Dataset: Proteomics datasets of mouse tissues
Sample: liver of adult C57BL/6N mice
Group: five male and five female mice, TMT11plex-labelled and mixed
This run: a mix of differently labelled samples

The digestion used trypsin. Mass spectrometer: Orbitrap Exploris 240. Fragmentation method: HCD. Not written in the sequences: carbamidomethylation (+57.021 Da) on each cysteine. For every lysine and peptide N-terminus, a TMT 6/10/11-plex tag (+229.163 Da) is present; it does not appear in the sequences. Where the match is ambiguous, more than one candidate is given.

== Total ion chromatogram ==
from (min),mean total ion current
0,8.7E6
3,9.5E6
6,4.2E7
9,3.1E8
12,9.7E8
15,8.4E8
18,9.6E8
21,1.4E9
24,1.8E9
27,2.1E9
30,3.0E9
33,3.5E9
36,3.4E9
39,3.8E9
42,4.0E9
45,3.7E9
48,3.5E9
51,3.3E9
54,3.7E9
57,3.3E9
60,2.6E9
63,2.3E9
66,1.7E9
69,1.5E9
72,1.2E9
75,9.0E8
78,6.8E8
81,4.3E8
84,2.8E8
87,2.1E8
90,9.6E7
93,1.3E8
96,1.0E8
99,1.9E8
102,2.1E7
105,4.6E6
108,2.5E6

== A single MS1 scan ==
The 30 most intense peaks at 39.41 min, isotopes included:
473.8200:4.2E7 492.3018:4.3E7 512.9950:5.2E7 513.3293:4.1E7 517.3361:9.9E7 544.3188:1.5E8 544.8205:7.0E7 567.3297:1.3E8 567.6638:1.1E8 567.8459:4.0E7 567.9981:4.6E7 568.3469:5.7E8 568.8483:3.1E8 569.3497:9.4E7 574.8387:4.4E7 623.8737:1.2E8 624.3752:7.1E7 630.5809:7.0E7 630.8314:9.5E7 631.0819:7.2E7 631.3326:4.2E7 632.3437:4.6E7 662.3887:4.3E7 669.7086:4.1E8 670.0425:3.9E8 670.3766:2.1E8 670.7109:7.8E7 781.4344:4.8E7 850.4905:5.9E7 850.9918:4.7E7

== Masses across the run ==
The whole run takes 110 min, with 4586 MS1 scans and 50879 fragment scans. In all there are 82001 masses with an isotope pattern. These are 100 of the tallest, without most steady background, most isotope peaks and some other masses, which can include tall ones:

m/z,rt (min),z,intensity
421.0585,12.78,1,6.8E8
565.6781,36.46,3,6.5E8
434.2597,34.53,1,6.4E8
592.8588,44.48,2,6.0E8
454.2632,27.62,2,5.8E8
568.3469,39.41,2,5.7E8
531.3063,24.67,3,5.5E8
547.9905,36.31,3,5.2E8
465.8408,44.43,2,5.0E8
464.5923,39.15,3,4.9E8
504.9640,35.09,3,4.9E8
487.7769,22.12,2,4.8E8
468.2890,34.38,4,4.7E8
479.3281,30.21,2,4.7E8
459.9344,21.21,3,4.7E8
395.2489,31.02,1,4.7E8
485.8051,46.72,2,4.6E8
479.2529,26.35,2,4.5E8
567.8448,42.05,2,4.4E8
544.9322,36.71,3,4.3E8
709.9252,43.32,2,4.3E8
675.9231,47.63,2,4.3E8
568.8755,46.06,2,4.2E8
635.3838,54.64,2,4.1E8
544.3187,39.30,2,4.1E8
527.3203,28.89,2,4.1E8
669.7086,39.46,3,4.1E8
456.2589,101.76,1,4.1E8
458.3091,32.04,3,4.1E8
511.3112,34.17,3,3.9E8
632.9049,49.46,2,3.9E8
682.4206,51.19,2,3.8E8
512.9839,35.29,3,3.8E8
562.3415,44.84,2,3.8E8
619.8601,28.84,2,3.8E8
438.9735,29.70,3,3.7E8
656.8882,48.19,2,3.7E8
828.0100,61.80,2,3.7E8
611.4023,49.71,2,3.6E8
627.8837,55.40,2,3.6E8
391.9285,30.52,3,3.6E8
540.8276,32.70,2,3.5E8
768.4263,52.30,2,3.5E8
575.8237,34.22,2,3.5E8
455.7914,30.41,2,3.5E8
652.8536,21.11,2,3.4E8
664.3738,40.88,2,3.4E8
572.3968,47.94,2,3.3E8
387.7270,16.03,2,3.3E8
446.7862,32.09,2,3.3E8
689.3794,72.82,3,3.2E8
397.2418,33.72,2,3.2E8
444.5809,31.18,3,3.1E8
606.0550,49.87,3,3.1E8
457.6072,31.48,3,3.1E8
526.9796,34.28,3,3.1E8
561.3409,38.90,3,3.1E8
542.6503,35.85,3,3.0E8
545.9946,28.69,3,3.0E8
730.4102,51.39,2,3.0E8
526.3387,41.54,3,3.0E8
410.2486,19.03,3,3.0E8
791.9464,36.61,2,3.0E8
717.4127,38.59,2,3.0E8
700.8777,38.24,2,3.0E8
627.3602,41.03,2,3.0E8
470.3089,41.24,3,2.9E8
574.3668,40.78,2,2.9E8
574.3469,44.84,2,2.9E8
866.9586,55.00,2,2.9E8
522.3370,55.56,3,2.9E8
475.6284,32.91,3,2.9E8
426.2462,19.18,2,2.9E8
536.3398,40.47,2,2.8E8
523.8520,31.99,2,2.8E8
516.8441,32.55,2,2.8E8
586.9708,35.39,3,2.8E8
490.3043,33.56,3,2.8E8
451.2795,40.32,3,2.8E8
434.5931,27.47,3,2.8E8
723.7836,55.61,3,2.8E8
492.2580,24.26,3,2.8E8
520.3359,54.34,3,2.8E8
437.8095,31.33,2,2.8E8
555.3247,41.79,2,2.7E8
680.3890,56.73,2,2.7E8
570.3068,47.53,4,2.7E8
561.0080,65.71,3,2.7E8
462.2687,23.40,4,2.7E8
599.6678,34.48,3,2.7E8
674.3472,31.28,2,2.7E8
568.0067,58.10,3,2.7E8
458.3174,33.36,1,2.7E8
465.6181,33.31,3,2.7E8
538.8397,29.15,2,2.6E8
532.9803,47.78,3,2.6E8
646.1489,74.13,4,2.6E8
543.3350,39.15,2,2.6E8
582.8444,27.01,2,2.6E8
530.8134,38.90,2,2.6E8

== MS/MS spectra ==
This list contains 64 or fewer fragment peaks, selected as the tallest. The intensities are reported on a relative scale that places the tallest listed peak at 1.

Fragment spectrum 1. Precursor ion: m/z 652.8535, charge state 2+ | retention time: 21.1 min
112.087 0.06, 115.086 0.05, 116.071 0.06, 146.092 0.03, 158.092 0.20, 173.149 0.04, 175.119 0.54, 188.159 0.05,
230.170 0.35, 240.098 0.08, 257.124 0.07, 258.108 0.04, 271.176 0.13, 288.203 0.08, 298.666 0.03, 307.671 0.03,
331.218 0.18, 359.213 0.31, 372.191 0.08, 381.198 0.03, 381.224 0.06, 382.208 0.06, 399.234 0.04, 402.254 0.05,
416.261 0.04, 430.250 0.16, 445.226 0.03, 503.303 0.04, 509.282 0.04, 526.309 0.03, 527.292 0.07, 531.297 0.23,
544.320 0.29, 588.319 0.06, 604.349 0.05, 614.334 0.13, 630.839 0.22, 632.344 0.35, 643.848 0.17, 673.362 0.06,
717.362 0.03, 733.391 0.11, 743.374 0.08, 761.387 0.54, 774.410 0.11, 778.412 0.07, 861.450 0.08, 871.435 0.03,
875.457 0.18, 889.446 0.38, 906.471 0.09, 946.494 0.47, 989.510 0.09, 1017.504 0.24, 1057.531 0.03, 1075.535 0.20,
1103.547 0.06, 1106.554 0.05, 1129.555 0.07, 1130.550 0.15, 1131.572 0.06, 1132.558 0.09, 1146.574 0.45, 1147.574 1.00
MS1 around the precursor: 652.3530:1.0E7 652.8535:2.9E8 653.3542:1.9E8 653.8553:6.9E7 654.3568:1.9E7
Peptide: EATTEQQLR
How sure: firm
From: Betaine--homocysteine S-methyltransferase 1 (Bhmt, O35490)
Peak assignments: 175.12 (y1), 288.20 (y2), 416.26 (y3), 544.32 (y4), 673.36 (y5), 774.41 (y6), 875.46 (y7), 946.49 (y8), 359.21 (b1), 430.25 (b2), 531.30 (b3), 632.34 (b4), 761.39 (b5), 889.45 (b6), 1017.50 (b7), 158.09 (y1-NH3), 271.18 (y2-NH3), 399.23 (y3-NH3), 526.31 (y4-H2O), 527.29 (y4-NH3), 614.33 (b4-H2O), 743.37 (b5-H2O), 871.44 (b6-H2O), 331.22 (a1), 402.25 (a2), 503.30 (a3), 604.35 (a4), 733.39 (a5), 861.45 (a6), 989.51 (a7), 643.85 (precursor-H2O++), 240.10 (internal EQ-H2O), 257.12 (internal QQ), 258.11 (internal EQ), 112.09 (imm. R-NH3), 230.17 (intact tag)

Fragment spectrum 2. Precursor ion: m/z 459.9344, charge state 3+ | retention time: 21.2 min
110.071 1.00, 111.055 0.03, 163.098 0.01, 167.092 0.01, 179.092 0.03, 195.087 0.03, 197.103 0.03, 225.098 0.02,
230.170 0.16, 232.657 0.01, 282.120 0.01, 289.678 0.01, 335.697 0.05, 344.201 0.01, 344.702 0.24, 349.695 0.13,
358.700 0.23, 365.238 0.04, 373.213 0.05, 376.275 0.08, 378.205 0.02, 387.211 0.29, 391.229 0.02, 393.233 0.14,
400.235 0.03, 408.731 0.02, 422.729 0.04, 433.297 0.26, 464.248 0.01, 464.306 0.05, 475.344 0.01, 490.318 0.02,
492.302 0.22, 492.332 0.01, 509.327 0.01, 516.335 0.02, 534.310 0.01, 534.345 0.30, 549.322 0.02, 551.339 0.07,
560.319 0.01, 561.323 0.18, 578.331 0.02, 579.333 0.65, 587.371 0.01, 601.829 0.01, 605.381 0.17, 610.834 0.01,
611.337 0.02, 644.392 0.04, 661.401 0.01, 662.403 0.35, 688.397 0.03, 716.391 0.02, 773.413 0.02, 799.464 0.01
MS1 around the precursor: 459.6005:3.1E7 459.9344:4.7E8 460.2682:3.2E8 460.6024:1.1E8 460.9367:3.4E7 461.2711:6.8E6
Peptide: YVSHGATGK
How sure: firm
From: Argininosuccinate synthase (Ass1, P16460)
Peak assignments: 376.28 (y1), 433.30 (y2), 534.35 (y3), 605.38 (y4), 662.40 (y5), 799.46 (y6), 400.24 (y6++), 393.23 (b1), 492.30 (b2), 579.33 (b3), 716.39 (b4), 358.70 (b4++), 773.41 (b5), 387.21 (b5++), 422.73 (b6++), 516.34 (y3-H2O), 587.37 (y4-H2O), 644.39 (y5-H2O), 391.23 (y6-H2O++), 561.32 (b3-H2O), 349.70 (b4-H2O++), 378.21 (b5-H2O++), 464.25 (b7-H2O++), 365.24 (a1), 464.31 (a2), 551.34 (a3), 688.40 (a4), 167.09 (internal HG-CO), 195.09 (internal HG), 197.10 (internal SH-CO), 225.10 (internal SH), 282.12 (internal SHG), 110.07 (imm. H), 230.17 (intact tag)

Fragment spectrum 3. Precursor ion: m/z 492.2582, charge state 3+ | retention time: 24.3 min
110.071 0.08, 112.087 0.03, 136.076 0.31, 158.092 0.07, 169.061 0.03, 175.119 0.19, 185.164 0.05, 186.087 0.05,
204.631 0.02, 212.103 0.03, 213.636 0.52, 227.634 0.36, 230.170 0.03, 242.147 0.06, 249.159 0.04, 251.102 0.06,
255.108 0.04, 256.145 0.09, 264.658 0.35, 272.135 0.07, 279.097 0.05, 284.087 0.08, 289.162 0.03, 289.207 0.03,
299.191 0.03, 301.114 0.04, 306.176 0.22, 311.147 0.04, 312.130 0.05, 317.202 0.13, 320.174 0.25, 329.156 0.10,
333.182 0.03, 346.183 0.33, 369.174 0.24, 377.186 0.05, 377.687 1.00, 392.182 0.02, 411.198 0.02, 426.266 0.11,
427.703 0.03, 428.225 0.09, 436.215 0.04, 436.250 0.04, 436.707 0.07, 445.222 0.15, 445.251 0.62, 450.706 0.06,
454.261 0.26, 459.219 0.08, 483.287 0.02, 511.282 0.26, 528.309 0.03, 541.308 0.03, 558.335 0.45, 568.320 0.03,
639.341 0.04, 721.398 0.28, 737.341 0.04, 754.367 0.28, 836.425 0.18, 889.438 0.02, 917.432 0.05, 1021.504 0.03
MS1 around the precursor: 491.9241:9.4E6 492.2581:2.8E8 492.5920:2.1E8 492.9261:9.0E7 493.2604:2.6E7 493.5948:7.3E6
Peptide: SHGQDYLVGNR
How sure: firm
From: Glutathione S-transferase A2 (Gsta2, P10648) (or a close relative)
Peak assignments: 175.12 (y1), 289.16 (y2), 346.18 (y3), 445.25 (y4), 558.34 (y5), 721.40 (y6), 836.43 (y7), 1021.50 (y9), 317.20 (b1), 454.26 (b2), 227.63 (b2++), 511.28 (b3), 256.15 (b3++), 639.34 (b4), 320.17 (b4++), 754.37 (b5), 377.69 (b5++), 917.43 (b6), 459.22 (b6++), 158.09 (y1-NH3), 272.14 (y2-NH3), 329.16 (y3-NH3), 428.23 (y4-NH3), 541.31 (y5-NH3), 436.25 (b2-H2O), 737.34 (b5-NH3), 369.17 (b5-NH3++), 450.71 (b6-NH3++), 289.21 (a1), 426.27 (a2), 483.29 (a3), 889.44 (a6), 186.09 (internal GQ), 251.10 (internal DY-CO), 279.10 (internal DY), 301.11 (internal GQD), 392.18 (internal DYL), 110.07 (imm. H), 112.09 (imm. R-NH3), 136.08 (imm. Y), 230.17 (intact tag)

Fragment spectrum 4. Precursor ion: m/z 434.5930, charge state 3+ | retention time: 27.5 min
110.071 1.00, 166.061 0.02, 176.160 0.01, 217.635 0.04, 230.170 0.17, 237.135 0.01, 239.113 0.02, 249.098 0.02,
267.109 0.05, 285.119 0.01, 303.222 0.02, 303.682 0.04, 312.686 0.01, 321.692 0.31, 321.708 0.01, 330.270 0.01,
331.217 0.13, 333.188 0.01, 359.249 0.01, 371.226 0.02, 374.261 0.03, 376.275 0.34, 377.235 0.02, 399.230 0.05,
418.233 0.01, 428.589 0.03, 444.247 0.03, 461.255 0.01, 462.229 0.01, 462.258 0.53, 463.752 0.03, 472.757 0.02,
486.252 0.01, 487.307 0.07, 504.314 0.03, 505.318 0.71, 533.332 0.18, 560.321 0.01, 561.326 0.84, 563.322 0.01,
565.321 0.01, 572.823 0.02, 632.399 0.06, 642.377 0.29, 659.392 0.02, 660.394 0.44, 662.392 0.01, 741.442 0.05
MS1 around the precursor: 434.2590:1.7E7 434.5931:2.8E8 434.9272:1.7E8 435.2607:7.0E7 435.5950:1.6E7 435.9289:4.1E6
Peptide: TMVVHEK
How sure: firm
From: Superoxide dismutase [Cu-Zn] (Sod1, P08228)
Peak assignments: 376.28 (y1), 505.32 (y2), 642.38 (y3), 321.69 (y3++), 741.44 (y4), 371.23 (y4++), 331.22 (b1), 462.26 (b2), 561.33 (b3), 660.39 (b4), 399.23 (b5++), 463.75 (b6++), 359.25 (y1-NH3), 487.31 (y2-H2O), 312.69 (y3-H2O++), 444.25 (b2-H2O), 303.22 (a1), 533.33 (a3), 632.40 (a4), 428.59 (precursor-H2O+++), 237.14 (internal VH), 239.11 (internal HE-CO), 249.10 (internal HE-H2O), 267.11 (internal HE), 110.07 (imm. H), 230.17 (intact tag)

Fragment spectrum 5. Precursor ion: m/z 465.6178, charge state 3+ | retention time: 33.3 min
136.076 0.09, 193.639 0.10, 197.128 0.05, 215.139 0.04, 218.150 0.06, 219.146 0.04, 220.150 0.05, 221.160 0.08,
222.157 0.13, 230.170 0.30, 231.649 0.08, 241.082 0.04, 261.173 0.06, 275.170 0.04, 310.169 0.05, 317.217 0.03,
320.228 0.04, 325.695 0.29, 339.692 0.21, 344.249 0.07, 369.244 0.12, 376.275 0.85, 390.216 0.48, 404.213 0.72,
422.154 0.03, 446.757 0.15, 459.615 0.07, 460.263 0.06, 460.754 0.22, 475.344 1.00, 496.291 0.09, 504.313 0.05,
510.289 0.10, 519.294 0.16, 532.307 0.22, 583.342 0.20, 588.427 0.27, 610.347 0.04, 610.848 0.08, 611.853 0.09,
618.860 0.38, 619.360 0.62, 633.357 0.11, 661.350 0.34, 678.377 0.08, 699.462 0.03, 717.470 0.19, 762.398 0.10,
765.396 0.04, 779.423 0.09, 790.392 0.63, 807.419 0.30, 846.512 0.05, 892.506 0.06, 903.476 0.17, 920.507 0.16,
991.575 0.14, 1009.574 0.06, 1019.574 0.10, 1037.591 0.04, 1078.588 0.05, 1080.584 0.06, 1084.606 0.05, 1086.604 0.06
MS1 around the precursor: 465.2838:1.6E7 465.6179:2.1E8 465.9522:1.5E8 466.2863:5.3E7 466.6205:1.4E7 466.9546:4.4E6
Peptide: RYEEIVK
How sure: firm
From: Elongation factor 1-alpha 1 (Eef1a1, P10126)
Peak assignments: 376.28 (y1), 475.34 (y2), 588.43 (y3), 717.47 (y4), 846.51 (y5), 1009.57 (y6), 193.64 (b1++), 275.17 (b2++), 678.38 (b3), 339.69 (b3++), 807.42 (b4), 404.21 (b4++), 920.51 (b5), 460.75 (b5++), 1019.57 (b6), 510.29 (b6++), 699.46 (y4-H2O), 496.29 (y6-H2O++), 532.31 (b2-NH3), 661.35 (b3-NH3), 790.39 (b4-NH3), 903.48 (b5-NH3), 779.42 (a4), 892.51 (a5), 991.58 (a6), 459.62 (precursor-H2O+++), 422.15 (internal YEE), 136.08 (imm. Y), 230.17 (intact tag)

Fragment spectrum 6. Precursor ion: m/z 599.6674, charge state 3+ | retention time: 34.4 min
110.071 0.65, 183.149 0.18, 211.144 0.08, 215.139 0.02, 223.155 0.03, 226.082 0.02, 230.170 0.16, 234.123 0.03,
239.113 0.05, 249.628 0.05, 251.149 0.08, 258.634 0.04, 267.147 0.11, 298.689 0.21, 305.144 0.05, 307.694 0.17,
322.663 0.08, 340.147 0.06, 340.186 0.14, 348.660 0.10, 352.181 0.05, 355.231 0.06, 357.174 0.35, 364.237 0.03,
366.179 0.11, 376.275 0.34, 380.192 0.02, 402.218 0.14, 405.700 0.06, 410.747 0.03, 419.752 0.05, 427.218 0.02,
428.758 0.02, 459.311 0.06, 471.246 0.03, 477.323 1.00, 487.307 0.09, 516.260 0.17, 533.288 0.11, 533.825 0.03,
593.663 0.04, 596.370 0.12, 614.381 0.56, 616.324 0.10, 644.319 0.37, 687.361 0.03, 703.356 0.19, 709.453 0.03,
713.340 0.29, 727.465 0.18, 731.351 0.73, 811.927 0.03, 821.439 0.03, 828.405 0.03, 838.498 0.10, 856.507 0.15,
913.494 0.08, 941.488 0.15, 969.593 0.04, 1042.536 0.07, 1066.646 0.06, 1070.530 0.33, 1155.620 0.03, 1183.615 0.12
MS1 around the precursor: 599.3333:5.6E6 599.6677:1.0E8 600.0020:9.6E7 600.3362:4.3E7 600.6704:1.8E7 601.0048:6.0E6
Peptide: GDNQSPIELHTK
How sure: firm
From: Carbonic anhydrase 3 (Ca3, P16015)
Peak assignments: 376.28 (y1), 477.32 (y2), 614.38 (y3), 307.69 (y3++), 727.47 (y4), 364.24 (y4++), 856.51 (y5), 428.76 (y5++), 969.59 (y6), 1066.65 (y7), 533.83 (y7++), 402.22 (b2), 516.26 (b3), 644.32 (b4), 731.35 (b5), 828.41 (b6), 941.49 (b7), 1070.53 (b8), 1183.62 (b9), 459.31 (y2-H2O), 596.37 (y3-H2O), 298.69 (y3-H2O++), 709.45 (y4-H2O), 355.23 (y4-H2O++), 838.50 (y5-H2O), 419.75 (y5-H2O++), 713.34 (b5-H2O), 616.32 (a4), 703.36 (a5), 913.49 (a7), 1042.54 (a8), 1155.62 (a9), 593.66 (precursor-H2O+++), 183.15 (internal PI-CO), 211.14 (internal PI), 223.16 (internal LH-CO), 239.11 (internal HT), 251.15 (internal LH), 340.19 (internal PIE), 380.19 (internal ELH), 427.22 (internal SPIE), 110.07 (imm. H), 230.17 (intact tag)

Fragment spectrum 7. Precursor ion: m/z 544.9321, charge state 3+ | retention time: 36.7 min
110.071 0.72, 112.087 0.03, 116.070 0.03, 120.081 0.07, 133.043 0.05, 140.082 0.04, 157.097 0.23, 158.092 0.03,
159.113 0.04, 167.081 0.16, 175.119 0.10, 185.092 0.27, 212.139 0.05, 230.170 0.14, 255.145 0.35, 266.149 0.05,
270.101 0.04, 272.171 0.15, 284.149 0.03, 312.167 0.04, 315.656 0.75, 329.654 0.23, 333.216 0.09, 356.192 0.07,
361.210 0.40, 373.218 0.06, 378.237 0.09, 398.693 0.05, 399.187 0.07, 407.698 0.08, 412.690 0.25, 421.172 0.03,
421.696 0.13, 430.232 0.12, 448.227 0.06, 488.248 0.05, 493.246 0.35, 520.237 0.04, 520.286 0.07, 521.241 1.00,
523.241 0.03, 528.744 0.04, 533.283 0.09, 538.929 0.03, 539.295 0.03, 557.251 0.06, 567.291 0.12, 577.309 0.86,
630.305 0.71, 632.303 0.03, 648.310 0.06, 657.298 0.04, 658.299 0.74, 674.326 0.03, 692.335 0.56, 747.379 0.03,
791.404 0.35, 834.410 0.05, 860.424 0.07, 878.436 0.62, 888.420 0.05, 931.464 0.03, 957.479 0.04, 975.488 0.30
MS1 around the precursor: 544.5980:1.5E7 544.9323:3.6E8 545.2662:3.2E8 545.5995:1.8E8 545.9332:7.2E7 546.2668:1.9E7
Peptide: MCHPSVDGFTPR
How sure: firm
From: Carbamoyl-phosphate synthase [ammonia], mitochondrial (Cps1, Q8C196)
Peak assignments: 175.12 (y1), 272.17 (y2), 373.22 (y3), 520.29 (y4), 577.31 (y5), 692.34 (y6), 791.40 (y7), 878.44 (y8), 975.49 (y9), 488.25 (y9++), 361.21 (b1), 521.24 (b2), 658.30 (b3), 329.65 (b3++), 421.70 (b5++), 528.74 (b7++), 557.25 (b8++), 158.09 (y1-NH3), 255.15 (y2-NH3), 356.19 (y3-NH3), 674.33 (y6-H2O), 860.42 (y8-H2O), 957.48 (y9-H2O), 412.69 (b5-H2O++), 333.22 (a1), 493.25 (a2), 630.31 (a3), 538.93 (precursor-H2O+++), 157.10 (internal PS-CO), 167.08 (internal PS-H2O), 185.09 (internal PS), 399.19 (internal PSVD), 421.17 (internal DGFT), 110.07 (imm. H), 112.09 (imm. R-NH3), 120.08 (imm. F), 133.04 (imm. C(cam)), 230.17 (intact tag)

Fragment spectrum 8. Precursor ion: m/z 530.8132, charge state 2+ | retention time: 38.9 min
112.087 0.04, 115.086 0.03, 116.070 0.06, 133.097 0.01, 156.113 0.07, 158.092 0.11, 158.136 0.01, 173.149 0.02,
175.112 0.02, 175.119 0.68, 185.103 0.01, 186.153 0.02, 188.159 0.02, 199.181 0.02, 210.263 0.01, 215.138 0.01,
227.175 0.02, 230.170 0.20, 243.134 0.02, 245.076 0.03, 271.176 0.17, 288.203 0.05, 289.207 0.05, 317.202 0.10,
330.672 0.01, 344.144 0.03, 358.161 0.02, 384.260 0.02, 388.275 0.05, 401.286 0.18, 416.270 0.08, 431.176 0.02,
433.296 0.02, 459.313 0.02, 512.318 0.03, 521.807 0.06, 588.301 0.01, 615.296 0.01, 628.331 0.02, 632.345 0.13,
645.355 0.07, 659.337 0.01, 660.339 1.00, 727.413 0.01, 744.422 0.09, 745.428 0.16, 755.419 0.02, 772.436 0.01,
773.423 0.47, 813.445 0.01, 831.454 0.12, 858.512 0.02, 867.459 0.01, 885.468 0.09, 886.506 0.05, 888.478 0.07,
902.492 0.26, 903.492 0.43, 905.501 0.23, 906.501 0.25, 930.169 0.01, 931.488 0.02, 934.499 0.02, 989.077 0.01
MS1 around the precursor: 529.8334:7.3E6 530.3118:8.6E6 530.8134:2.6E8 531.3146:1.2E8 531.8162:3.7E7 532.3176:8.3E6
Peptide: SVDEIIR
How sure: good
From: Peroxiredoxin-1 (Prdx1, P35700)
Peak assignments: 175.12 (y1), 288.20 (y2), 401.29 (y3), 645.36 (y5), 744.42 (y6), 317.20 (b1), 416.27 (b2), 660.34 (b4), 773.42 (b5), 886.51 (b6), 158.09 (y1-NH3), 271.18 (y2-NH3), 384.26 (y3-NH3), 512.32 (y4-H2O), 628.33 (y5-NH3), 755.42 (b5-H2O), 289.21 (a1), 388.28 (a2), 632.35 (a4), 745.43 (a5), 858.51 (a6), 521.81 (precursor-H2O++), 199.18 (internal II-CO), 215.14 (internal EI-CO), 227.18 (internal II), 243.13 (internal EI), 245.08 (internal DE), 344.14 (internal VDE), 358.16 (internal DEI), 112.09 (imm. R-NH3), 230.17 (intact tag)

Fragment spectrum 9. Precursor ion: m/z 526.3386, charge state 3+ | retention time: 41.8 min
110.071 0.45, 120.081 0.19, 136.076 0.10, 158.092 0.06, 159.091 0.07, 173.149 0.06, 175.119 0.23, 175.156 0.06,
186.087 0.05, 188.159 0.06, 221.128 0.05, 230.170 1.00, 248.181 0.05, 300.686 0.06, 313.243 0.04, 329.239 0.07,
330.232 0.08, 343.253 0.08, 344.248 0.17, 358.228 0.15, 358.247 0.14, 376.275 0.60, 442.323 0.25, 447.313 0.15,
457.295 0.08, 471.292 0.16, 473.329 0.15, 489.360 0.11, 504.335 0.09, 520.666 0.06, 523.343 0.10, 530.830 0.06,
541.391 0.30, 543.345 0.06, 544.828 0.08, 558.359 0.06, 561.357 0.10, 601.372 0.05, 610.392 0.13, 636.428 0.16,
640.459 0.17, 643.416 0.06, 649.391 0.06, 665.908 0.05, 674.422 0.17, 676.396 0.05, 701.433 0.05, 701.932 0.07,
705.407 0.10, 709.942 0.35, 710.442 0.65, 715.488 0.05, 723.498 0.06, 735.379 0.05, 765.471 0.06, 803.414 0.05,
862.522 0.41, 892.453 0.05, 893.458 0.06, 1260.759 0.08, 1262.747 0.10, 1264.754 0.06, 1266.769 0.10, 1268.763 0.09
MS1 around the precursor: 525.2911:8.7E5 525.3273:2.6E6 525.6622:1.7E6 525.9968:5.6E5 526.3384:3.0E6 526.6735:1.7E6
Peptide: QKPEFLK
How sure: firm
From: Glutathione S-transferase Mu 1 (Gstm1, P10649) (or a close relative)
Peak assignments: 376.28 (y1), 489.36 (y2), 636.43 (y3), 765.47 (y4), 862.52 (y5), 610.39 (y6++), 358.23 (b1), 715.49 (b2), 358.25 (b2++), 471.29 (b4++), 544.83 (b5++), 601.37 (b6++), 330.23 (a1), 520.67 (precursor-NH3+++), 120.08 (imm. F), 230.17 (intact tag)

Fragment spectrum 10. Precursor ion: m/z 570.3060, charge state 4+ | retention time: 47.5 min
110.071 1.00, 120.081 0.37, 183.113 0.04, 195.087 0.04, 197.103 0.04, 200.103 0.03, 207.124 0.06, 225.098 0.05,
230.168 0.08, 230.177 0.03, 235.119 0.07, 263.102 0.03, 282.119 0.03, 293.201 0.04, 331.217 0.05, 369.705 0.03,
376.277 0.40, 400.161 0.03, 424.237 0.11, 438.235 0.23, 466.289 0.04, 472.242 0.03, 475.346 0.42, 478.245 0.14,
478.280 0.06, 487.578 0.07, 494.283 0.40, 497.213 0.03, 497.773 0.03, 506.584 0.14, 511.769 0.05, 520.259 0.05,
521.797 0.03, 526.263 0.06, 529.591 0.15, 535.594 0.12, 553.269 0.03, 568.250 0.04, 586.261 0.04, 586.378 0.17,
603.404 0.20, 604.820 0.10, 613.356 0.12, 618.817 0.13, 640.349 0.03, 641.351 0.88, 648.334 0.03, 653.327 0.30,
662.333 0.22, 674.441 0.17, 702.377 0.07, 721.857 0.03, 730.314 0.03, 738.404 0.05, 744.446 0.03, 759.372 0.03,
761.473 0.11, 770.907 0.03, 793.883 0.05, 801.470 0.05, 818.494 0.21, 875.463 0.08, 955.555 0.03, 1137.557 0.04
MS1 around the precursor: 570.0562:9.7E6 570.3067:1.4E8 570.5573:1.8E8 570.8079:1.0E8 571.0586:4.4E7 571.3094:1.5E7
Peptide: TYFPHFDVSHGSAQVK
How sure: firm
From: Hemoglobin subunit alpha (Hba, P01942) (or a close relative)
Peak assignments: 376.28 (y1), 475.35 (y2), 603.40 (y3), 674.44 (y4), 761.47 (y5), 818.49 (y6), 955.56 (y7), 478.28 (y7++), 521.80 (y8++), 702.38 (y11++), 770.91 (y12++), 331.22 (b1), 494.28 (b2), 641.35 (b3), 738.40 (b4), 875.46 (b5), 438.24 (b5++), 511.77 (b6++), 1137.56 (b7), 618.82 (b8++), 662.33 (b9++), 487.58 (b10+++), 759.37 (b11++), 506.58 (b11+++), 535.59 (b12+++), 586.38 (y3-NH3), 744.45 (y5-NH3), 801.47 (y6-NH3), 653.33 (b9-H2O++), 721.86 (b10-H2O++), 793.88 (b12-H2O++), 466.29 (a2), 613.36 (a3), 195.09 (internal HG), 197.10 (internal SH-CO), 200.10 (internal AQ), 207.12 (internal PH-CO), 225.10 (internal SH), 235.12 (internal PH), 263.10 (internal FD), 282.12 (internal SHG), 400.16 (internal HFD), 497.21 (internal PHFD), 110.07 (imm. H), 120.08 (imm. F), 230.17 (intact tag)

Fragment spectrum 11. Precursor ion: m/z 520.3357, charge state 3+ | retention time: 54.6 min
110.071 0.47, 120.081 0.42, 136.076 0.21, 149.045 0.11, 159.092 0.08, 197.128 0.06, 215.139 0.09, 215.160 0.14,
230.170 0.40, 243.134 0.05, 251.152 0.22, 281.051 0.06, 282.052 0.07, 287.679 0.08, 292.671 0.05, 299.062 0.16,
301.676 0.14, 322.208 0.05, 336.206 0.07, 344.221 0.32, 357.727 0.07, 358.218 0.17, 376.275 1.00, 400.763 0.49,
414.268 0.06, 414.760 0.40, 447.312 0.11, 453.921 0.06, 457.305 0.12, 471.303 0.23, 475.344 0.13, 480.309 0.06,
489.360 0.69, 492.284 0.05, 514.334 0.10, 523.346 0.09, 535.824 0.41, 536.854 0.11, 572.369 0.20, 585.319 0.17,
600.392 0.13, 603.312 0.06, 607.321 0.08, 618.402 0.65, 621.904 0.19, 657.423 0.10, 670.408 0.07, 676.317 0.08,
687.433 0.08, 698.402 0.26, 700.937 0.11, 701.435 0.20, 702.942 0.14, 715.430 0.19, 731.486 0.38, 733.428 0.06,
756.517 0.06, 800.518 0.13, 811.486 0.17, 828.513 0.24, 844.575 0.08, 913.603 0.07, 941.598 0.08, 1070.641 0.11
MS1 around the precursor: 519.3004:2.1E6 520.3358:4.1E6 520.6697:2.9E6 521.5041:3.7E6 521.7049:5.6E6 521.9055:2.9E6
Peptide: SRLELLELK
How sure: good
Next best: SRELLLELK (speculative)
From: SH3 domain-containing protein 21 (Sh3d21, Q7TSG5)
Peak assignments for the leading candidate: 376.28 (y1), 489.36 (y2), 618.40 (y3), 731.49 (y4), 844.58 (y5), 621.90 (y8++), 715.43 (b4), 358.22 (b4++), 828.51 (b5), 414.76 (b5++), 941.60 (b6), 471.30 (b6++), 1070.64 (b7), 535.82 (b7++), 600.39 (y3-H2O), 698.40 (b4-NH3), 811.49 (b5-NH3), 687.43 (a4), 800.52 (a5), 913.60 (a6), 514.33 (precursor-H2O+++), 215.14 (internal LE-CO), 243.13 (internal LE), 230.17 (intact tag)

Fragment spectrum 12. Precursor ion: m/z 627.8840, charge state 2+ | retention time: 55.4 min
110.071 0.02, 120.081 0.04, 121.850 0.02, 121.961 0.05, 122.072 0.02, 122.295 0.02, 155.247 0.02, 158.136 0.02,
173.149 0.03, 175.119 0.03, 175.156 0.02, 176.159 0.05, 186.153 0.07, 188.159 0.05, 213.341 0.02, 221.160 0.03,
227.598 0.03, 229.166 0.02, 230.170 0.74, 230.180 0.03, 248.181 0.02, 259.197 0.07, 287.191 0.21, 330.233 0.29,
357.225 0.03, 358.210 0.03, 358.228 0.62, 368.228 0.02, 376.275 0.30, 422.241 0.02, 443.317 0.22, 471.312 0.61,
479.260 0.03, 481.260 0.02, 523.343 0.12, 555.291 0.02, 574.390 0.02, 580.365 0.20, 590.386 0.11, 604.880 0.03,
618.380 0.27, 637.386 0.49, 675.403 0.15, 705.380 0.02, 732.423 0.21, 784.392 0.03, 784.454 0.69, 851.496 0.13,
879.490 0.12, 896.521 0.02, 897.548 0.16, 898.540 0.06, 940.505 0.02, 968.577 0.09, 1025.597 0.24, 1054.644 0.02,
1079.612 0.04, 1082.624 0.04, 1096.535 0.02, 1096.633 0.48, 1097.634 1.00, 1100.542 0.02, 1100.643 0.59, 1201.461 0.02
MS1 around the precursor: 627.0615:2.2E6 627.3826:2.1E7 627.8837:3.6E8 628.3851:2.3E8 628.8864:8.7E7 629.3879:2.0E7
Peptide: GAIFGGFK
How sure: firm
From: Alcohol dehydrogenase 1 (Adh1, P00329)
Peak assignments: 376.28 (y1), 523.34 (y2), 580.37 (y3), 637.39 (y4), 784.45 (y5), 968.58 (y7), 287.19 (b1), 358.23 (b2), 471.31 (b3), 618.38 (b4), 675.40 (b5), 732.42 (b6), 879.49 (b7), 259.20 (a1), 330.23 (a2), 443.32 (a3), 590.39 (a4), 851.50 (a7), 120.08 (imm. F), 230.17 (intact tag)

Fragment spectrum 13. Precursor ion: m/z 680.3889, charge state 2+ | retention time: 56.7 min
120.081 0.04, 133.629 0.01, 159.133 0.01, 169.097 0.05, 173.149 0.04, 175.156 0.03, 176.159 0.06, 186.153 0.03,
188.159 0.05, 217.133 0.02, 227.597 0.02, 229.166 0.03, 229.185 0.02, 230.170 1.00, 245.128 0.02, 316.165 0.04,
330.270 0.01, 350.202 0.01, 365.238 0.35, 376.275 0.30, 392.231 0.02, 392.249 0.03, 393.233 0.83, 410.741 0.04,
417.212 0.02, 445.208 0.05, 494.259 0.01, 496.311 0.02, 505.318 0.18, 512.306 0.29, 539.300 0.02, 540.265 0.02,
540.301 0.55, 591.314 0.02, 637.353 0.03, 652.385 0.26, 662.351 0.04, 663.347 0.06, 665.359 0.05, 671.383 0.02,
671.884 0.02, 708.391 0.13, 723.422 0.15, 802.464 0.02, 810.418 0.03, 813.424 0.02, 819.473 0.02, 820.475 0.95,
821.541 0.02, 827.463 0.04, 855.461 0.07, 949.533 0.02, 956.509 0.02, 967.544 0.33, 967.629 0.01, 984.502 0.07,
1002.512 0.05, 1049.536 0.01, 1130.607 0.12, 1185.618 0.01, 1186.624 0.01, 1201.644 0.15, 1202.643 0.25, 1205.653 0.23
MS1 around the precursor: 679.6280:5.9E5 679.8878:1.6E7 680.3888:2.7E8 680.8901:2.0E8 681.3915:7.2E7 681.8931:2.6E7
Peptide: YFPAFEK
How sure: firm
From: Glutathione S-transferase A3 (Gsta3, P30115)
Peak assignments: 376.28 (y1), 505.32 (y2), 652.39 (y3), 723.42 (y4), 820.48 (y5), 410.74 (y5++), 967.54 (y6), 393.23 (b1), 540.30 (b2), 637.35 (b3), 708.39 (b4), 855.46 (b5), 984.50 (b6), 802.46 (y5-H2O), 949.53 (y6-H2O), 365.24 (a1), 512.31 (a2), 827.46 (a5), 956.51 (a6), 671.38 (precursor-H2O++), 169.10 (internal PA), 217.13 (internal FP-CO), 245.13 (internal FP), 316.17 (internal FPA), 445.21 (internal PAFE), 120.08 (imm. F), 230.17 (intact tag), 671.88 (precursor-H2O++ isotope)

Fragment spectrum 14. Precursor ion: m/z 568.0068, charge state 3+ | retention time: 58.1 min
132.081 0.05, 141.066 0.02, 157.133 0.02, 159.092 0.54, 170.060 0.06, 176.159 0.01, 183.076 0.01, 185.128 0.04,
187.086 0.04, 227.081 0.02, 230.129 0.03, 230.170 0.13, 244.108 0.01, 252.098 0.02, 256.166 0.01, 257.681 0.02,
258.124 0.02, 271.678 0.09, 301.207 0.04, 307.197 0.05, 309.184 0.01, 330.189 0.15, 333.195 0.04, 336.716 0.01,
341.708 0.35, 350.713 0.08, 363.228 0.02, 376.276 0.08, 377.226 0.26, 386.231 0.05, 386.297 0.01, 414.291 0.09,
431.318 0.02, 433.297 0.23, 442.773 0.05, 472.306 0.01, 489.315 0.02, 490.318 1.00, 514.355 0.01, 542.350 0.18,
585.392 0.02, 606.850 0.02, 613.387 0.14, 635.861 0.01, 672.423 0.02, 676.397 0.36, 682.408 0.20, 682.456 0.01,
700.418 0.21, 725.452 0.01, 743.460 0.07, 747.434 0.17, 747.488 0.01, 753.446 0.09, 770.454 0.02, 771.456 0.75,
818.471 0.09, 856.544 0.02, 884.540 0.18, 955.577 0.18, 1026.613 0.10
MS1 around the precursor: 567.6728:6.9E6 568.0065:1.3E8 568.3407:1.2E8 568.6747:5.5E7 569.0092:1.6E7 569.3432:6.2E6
Peptide: ALQASALAAWGGK
How sure: firm
From: Fructose-bisphosphate aldolase B (Aldob, Q91Y97)
Peak assignments: 376.28 (y1), 433.30 (y2), 490.32 (y3), 676.40 (y4), 747.43 (y5), 818.47 (y6), 301.21 (b1), 414.29 (b2), 542.35 (b3), 613.39 (b4), 700.42 (b5), 771.46 (b6), 884.54 (b7), 955.58 (b8), 1026.61 (b9), 472.31 (y3-H2O), 330.19 (y4-NH3++), 635.86 (y11-H2O++), 682.41 (b5-H2O), 753.45 (b6-H2O), 386.30 (a2), 514.36 (a3), 585.39 (a4), 672.42 (a5), 743.46 (a6), 856.54 (a7), 157.13 (internal AL-CO), 185.13 (internal AL), 230.13 (internal AW-CO), 244.11 (internal WG), 256.17 (internal ALA), 258.12 (internal AW), 159.09 (imm. W), 230.17 (intact tag)

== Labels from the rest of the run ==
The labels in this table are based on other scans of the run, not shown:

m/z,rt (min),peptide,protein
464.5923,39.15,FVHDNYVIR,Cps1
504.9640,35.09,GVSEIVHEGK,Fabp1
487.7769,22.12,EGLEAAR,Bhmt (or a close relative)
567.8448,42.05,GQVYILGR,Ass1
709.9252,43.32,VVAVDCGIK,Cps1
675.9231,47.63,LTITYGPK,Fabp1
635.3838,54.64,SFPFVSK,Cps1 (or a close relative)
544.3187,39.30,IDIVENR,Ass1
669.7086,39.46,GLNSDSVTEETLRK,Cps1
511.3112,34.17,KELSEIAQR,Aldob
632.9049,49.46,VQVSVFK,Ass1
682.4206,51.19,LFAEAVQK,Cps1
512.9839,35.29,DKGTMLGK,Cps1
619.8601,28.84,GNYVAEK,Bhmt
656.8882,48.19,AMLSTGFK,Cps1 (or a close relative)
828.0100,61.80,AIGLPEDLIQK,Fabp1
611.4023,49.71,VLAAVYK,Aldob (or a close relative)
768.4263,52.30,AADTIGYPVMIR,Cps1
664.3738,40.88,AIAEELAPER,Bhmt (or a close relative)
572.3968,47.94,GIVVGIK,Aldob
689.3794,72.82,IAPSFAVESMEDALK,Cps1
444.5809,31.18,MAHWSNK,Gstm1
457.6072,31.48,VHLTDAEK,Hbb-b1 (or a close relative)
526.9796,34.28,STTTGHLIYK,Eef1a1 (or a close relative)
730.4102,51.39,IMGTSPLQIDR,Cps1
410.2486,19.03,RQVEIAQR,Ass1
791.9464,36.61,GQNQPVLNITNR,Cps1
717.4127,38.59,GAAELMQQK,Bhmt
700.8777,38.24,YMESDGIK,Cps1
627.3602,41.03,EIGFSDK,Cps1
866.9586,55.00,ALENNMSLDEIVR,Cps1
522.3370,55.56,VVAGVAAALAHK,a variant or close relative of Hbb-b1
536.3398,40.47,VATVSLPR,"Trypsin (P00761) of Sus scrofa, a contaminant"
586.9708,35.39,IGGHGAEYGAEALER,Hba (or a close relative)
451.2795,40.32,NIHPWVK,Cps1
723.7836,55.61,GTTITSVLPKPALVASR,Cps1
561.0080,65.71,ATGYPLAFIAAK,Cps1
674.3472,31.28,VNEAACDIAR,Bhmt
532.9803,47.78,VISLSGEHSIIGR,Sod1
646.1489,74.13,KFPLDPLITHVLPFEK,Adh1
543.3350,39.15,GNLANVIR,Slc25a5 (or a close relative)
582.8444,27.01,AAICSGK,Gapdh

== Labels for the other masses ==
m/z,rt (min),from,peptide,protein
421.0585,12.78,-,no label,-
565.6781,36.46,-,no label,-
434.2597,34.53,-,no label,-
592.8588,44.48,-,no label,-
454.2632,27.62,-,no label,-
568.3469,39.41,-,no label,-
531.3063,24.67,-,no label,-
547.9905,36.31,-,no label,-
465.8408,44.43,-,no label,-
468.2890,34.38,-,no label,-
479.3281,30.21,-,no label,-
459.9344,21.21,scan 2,YVSHGATGK,Ass1
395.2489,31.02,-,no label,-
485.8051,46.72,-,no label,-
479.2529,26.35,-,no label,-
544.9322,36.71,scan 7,MCHPSVDGFTPR,Cps1
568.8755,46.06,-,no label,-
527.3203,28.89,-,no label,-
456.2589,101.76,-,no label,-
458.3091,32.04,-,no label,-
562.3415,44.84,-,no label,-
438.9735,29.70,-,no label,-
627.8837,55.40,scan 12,GAIFGGFK,Adh1
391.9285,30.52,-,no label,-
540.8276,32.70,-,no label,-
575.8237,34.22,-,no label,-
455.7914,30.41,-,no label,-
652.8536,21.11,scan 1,EATTEQQLR,Bhmt
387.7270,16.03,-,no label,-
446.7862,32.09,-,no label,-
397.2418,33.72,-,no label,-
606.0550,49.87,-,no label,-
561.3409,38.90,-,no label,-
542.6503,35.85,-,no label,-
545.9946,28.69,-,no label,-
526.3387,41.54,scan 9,QKPEFLK,Gstm1 (or a close relative)
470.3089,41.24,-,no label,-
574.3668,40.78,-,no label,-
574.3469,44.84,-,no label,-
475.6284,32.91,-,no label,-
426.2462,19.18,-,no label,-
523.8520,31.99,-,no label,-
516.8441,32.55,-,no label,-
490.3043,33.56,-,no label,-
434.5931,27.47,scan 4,TMVVHEK,Sod1
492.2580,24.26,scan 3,SHGQDYLVGNR,Gsta2 (or a close relative)
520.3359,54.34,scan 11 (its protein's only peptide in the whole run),SRLELLELK,Sh3d21 (rests on one peptide)
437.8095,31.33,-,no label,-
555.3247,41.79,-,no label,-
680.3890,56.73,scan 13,YFPAFEK,Gsta3
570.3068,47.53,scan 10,TYFPHFDVSHGSAQVK,Hba (or a close relative)
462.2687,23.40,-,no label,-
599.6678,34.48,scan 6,GDNQSPIELHTK,Ca3
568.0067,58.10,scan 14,ALQASALAAWGGK,Aldob
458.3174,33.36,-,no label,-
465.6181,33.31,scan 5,RYEEIVK,Eef1a1
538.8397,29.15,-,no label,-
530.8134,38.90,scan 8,SVDEIIR,Prdx1

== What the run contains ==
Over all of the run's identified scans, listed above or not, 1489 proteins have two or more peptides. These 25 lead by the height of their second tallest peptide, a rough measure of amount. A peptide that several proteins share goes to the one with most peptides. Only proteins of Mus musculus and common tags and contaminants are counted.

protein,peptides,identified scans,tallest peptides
"Argininosuccinate synthase (Ass1, P16460)",52,165,4.7E8 4.4E8 4.1E8
"Carbamoyl-phosphate synthase [ammonia], mitochondrial (Cps1, Q8C196)",137,482,4.9E8 4.3E8 4.3E8
"Fatty acid-binding protein, liver (Fabp1, P12710)",12,63,4.9E8 4.3E8 3.7E8
"Betaine--homocysteine S-methyltransferase 1 (Bhmt, O35490)",41,133,4.8E8 3.8E8 3.4E8
"Fructose-bisphosphate aldolase B (Aldob, Q91Y97)",33,97,3.9E8 3.6E8 3.3E8
"Glutathione S-transferase Mu 1 (Gstm1, P10649)",40,112,3.1E8 3.0E8 2.5E8
"Hemoglobin subunit beta-1 (Hbb-b1, P02088)",20,68,3.1E8 2.9E8 2.7E8
"Elongation factor 1-alpha 1 (Eef1a1, P10126)",32,98,3.1E8 2.7E8 1.8E8
"Hemoglobin subunit alpha (Hba, P01942)",16,56,2.8E8 2.7E8 2.1E8
"Glutathione S-transferase A3 (Gsta3, P30115)",11,31,3.6E8 2.7E8 2.5E8
"Alcohol dehydrogenase 1 (Adh1, P00329)",31,84,3.6E8 2.6E8 2.6E8
"Superoxide dismutase [Cu-Zn] (Sod1, P08228)",12,35,2.8E8 2.6E8 2.5E8
"Carbonic anhydrase 3 (Ca3, P16015)",29,94,2.7E8 2.5E8 2.2E8
"Glutathione S-transferase P 1 (Gstp1, P19157)",19,66,2.6E8 2.5E8 2.5E8
"Albumin (Alb, P07724)",56,158,2.5E8 2.4E8 2.0E8
"Glyceraldehyde-3-phosphate dehydrogenase (Gapdh, P16858)",32,106,2.6E8 2.3E8 2.2E8
"Arginase-1 (Arg1, Q61176)",30,79,2.3E8 2.2E8 1.9E8
"Adenosylhomocysteinase (Ahcy, P50247)",38,99,3.4E8 2.1E8 2.0E8
"Peroxiredoxin-1 (Prdx1, P35700)",23,42,2.6E8 2.1E8 1.8E8
"ATP synthase F(1) complex subunit alpha, mitochondrial (Atp5f1a, Q03265)",44,105,2.2E8 1.7E8 1.6E8
"ADP/ATP translocase 2 (Slc25a5, P51881)",27,54,2.6E8 1.7E8 1.0E8
"Actin, cytoplasmic 2 (Actg1, P63260)",27,68,1.7E8 1.6E8 1.6E8
"Glycine N-methyltransferase (Gnmt, Q9QXF8)",21,58,2.2E8 1.6E8 1.2E8
"Cytosolic 10-formyltetrahydrofolate dehydrogenase (Aldh1l1, Q8R0Y6)",82,204,1.8E8 1.5E8 1.3E8
"ATP synthase F(1) complex catalytic subunit beta, mitochondrial (Atp5f1b, P56480)",38,119,1.8E8 1.5E8 1.4E8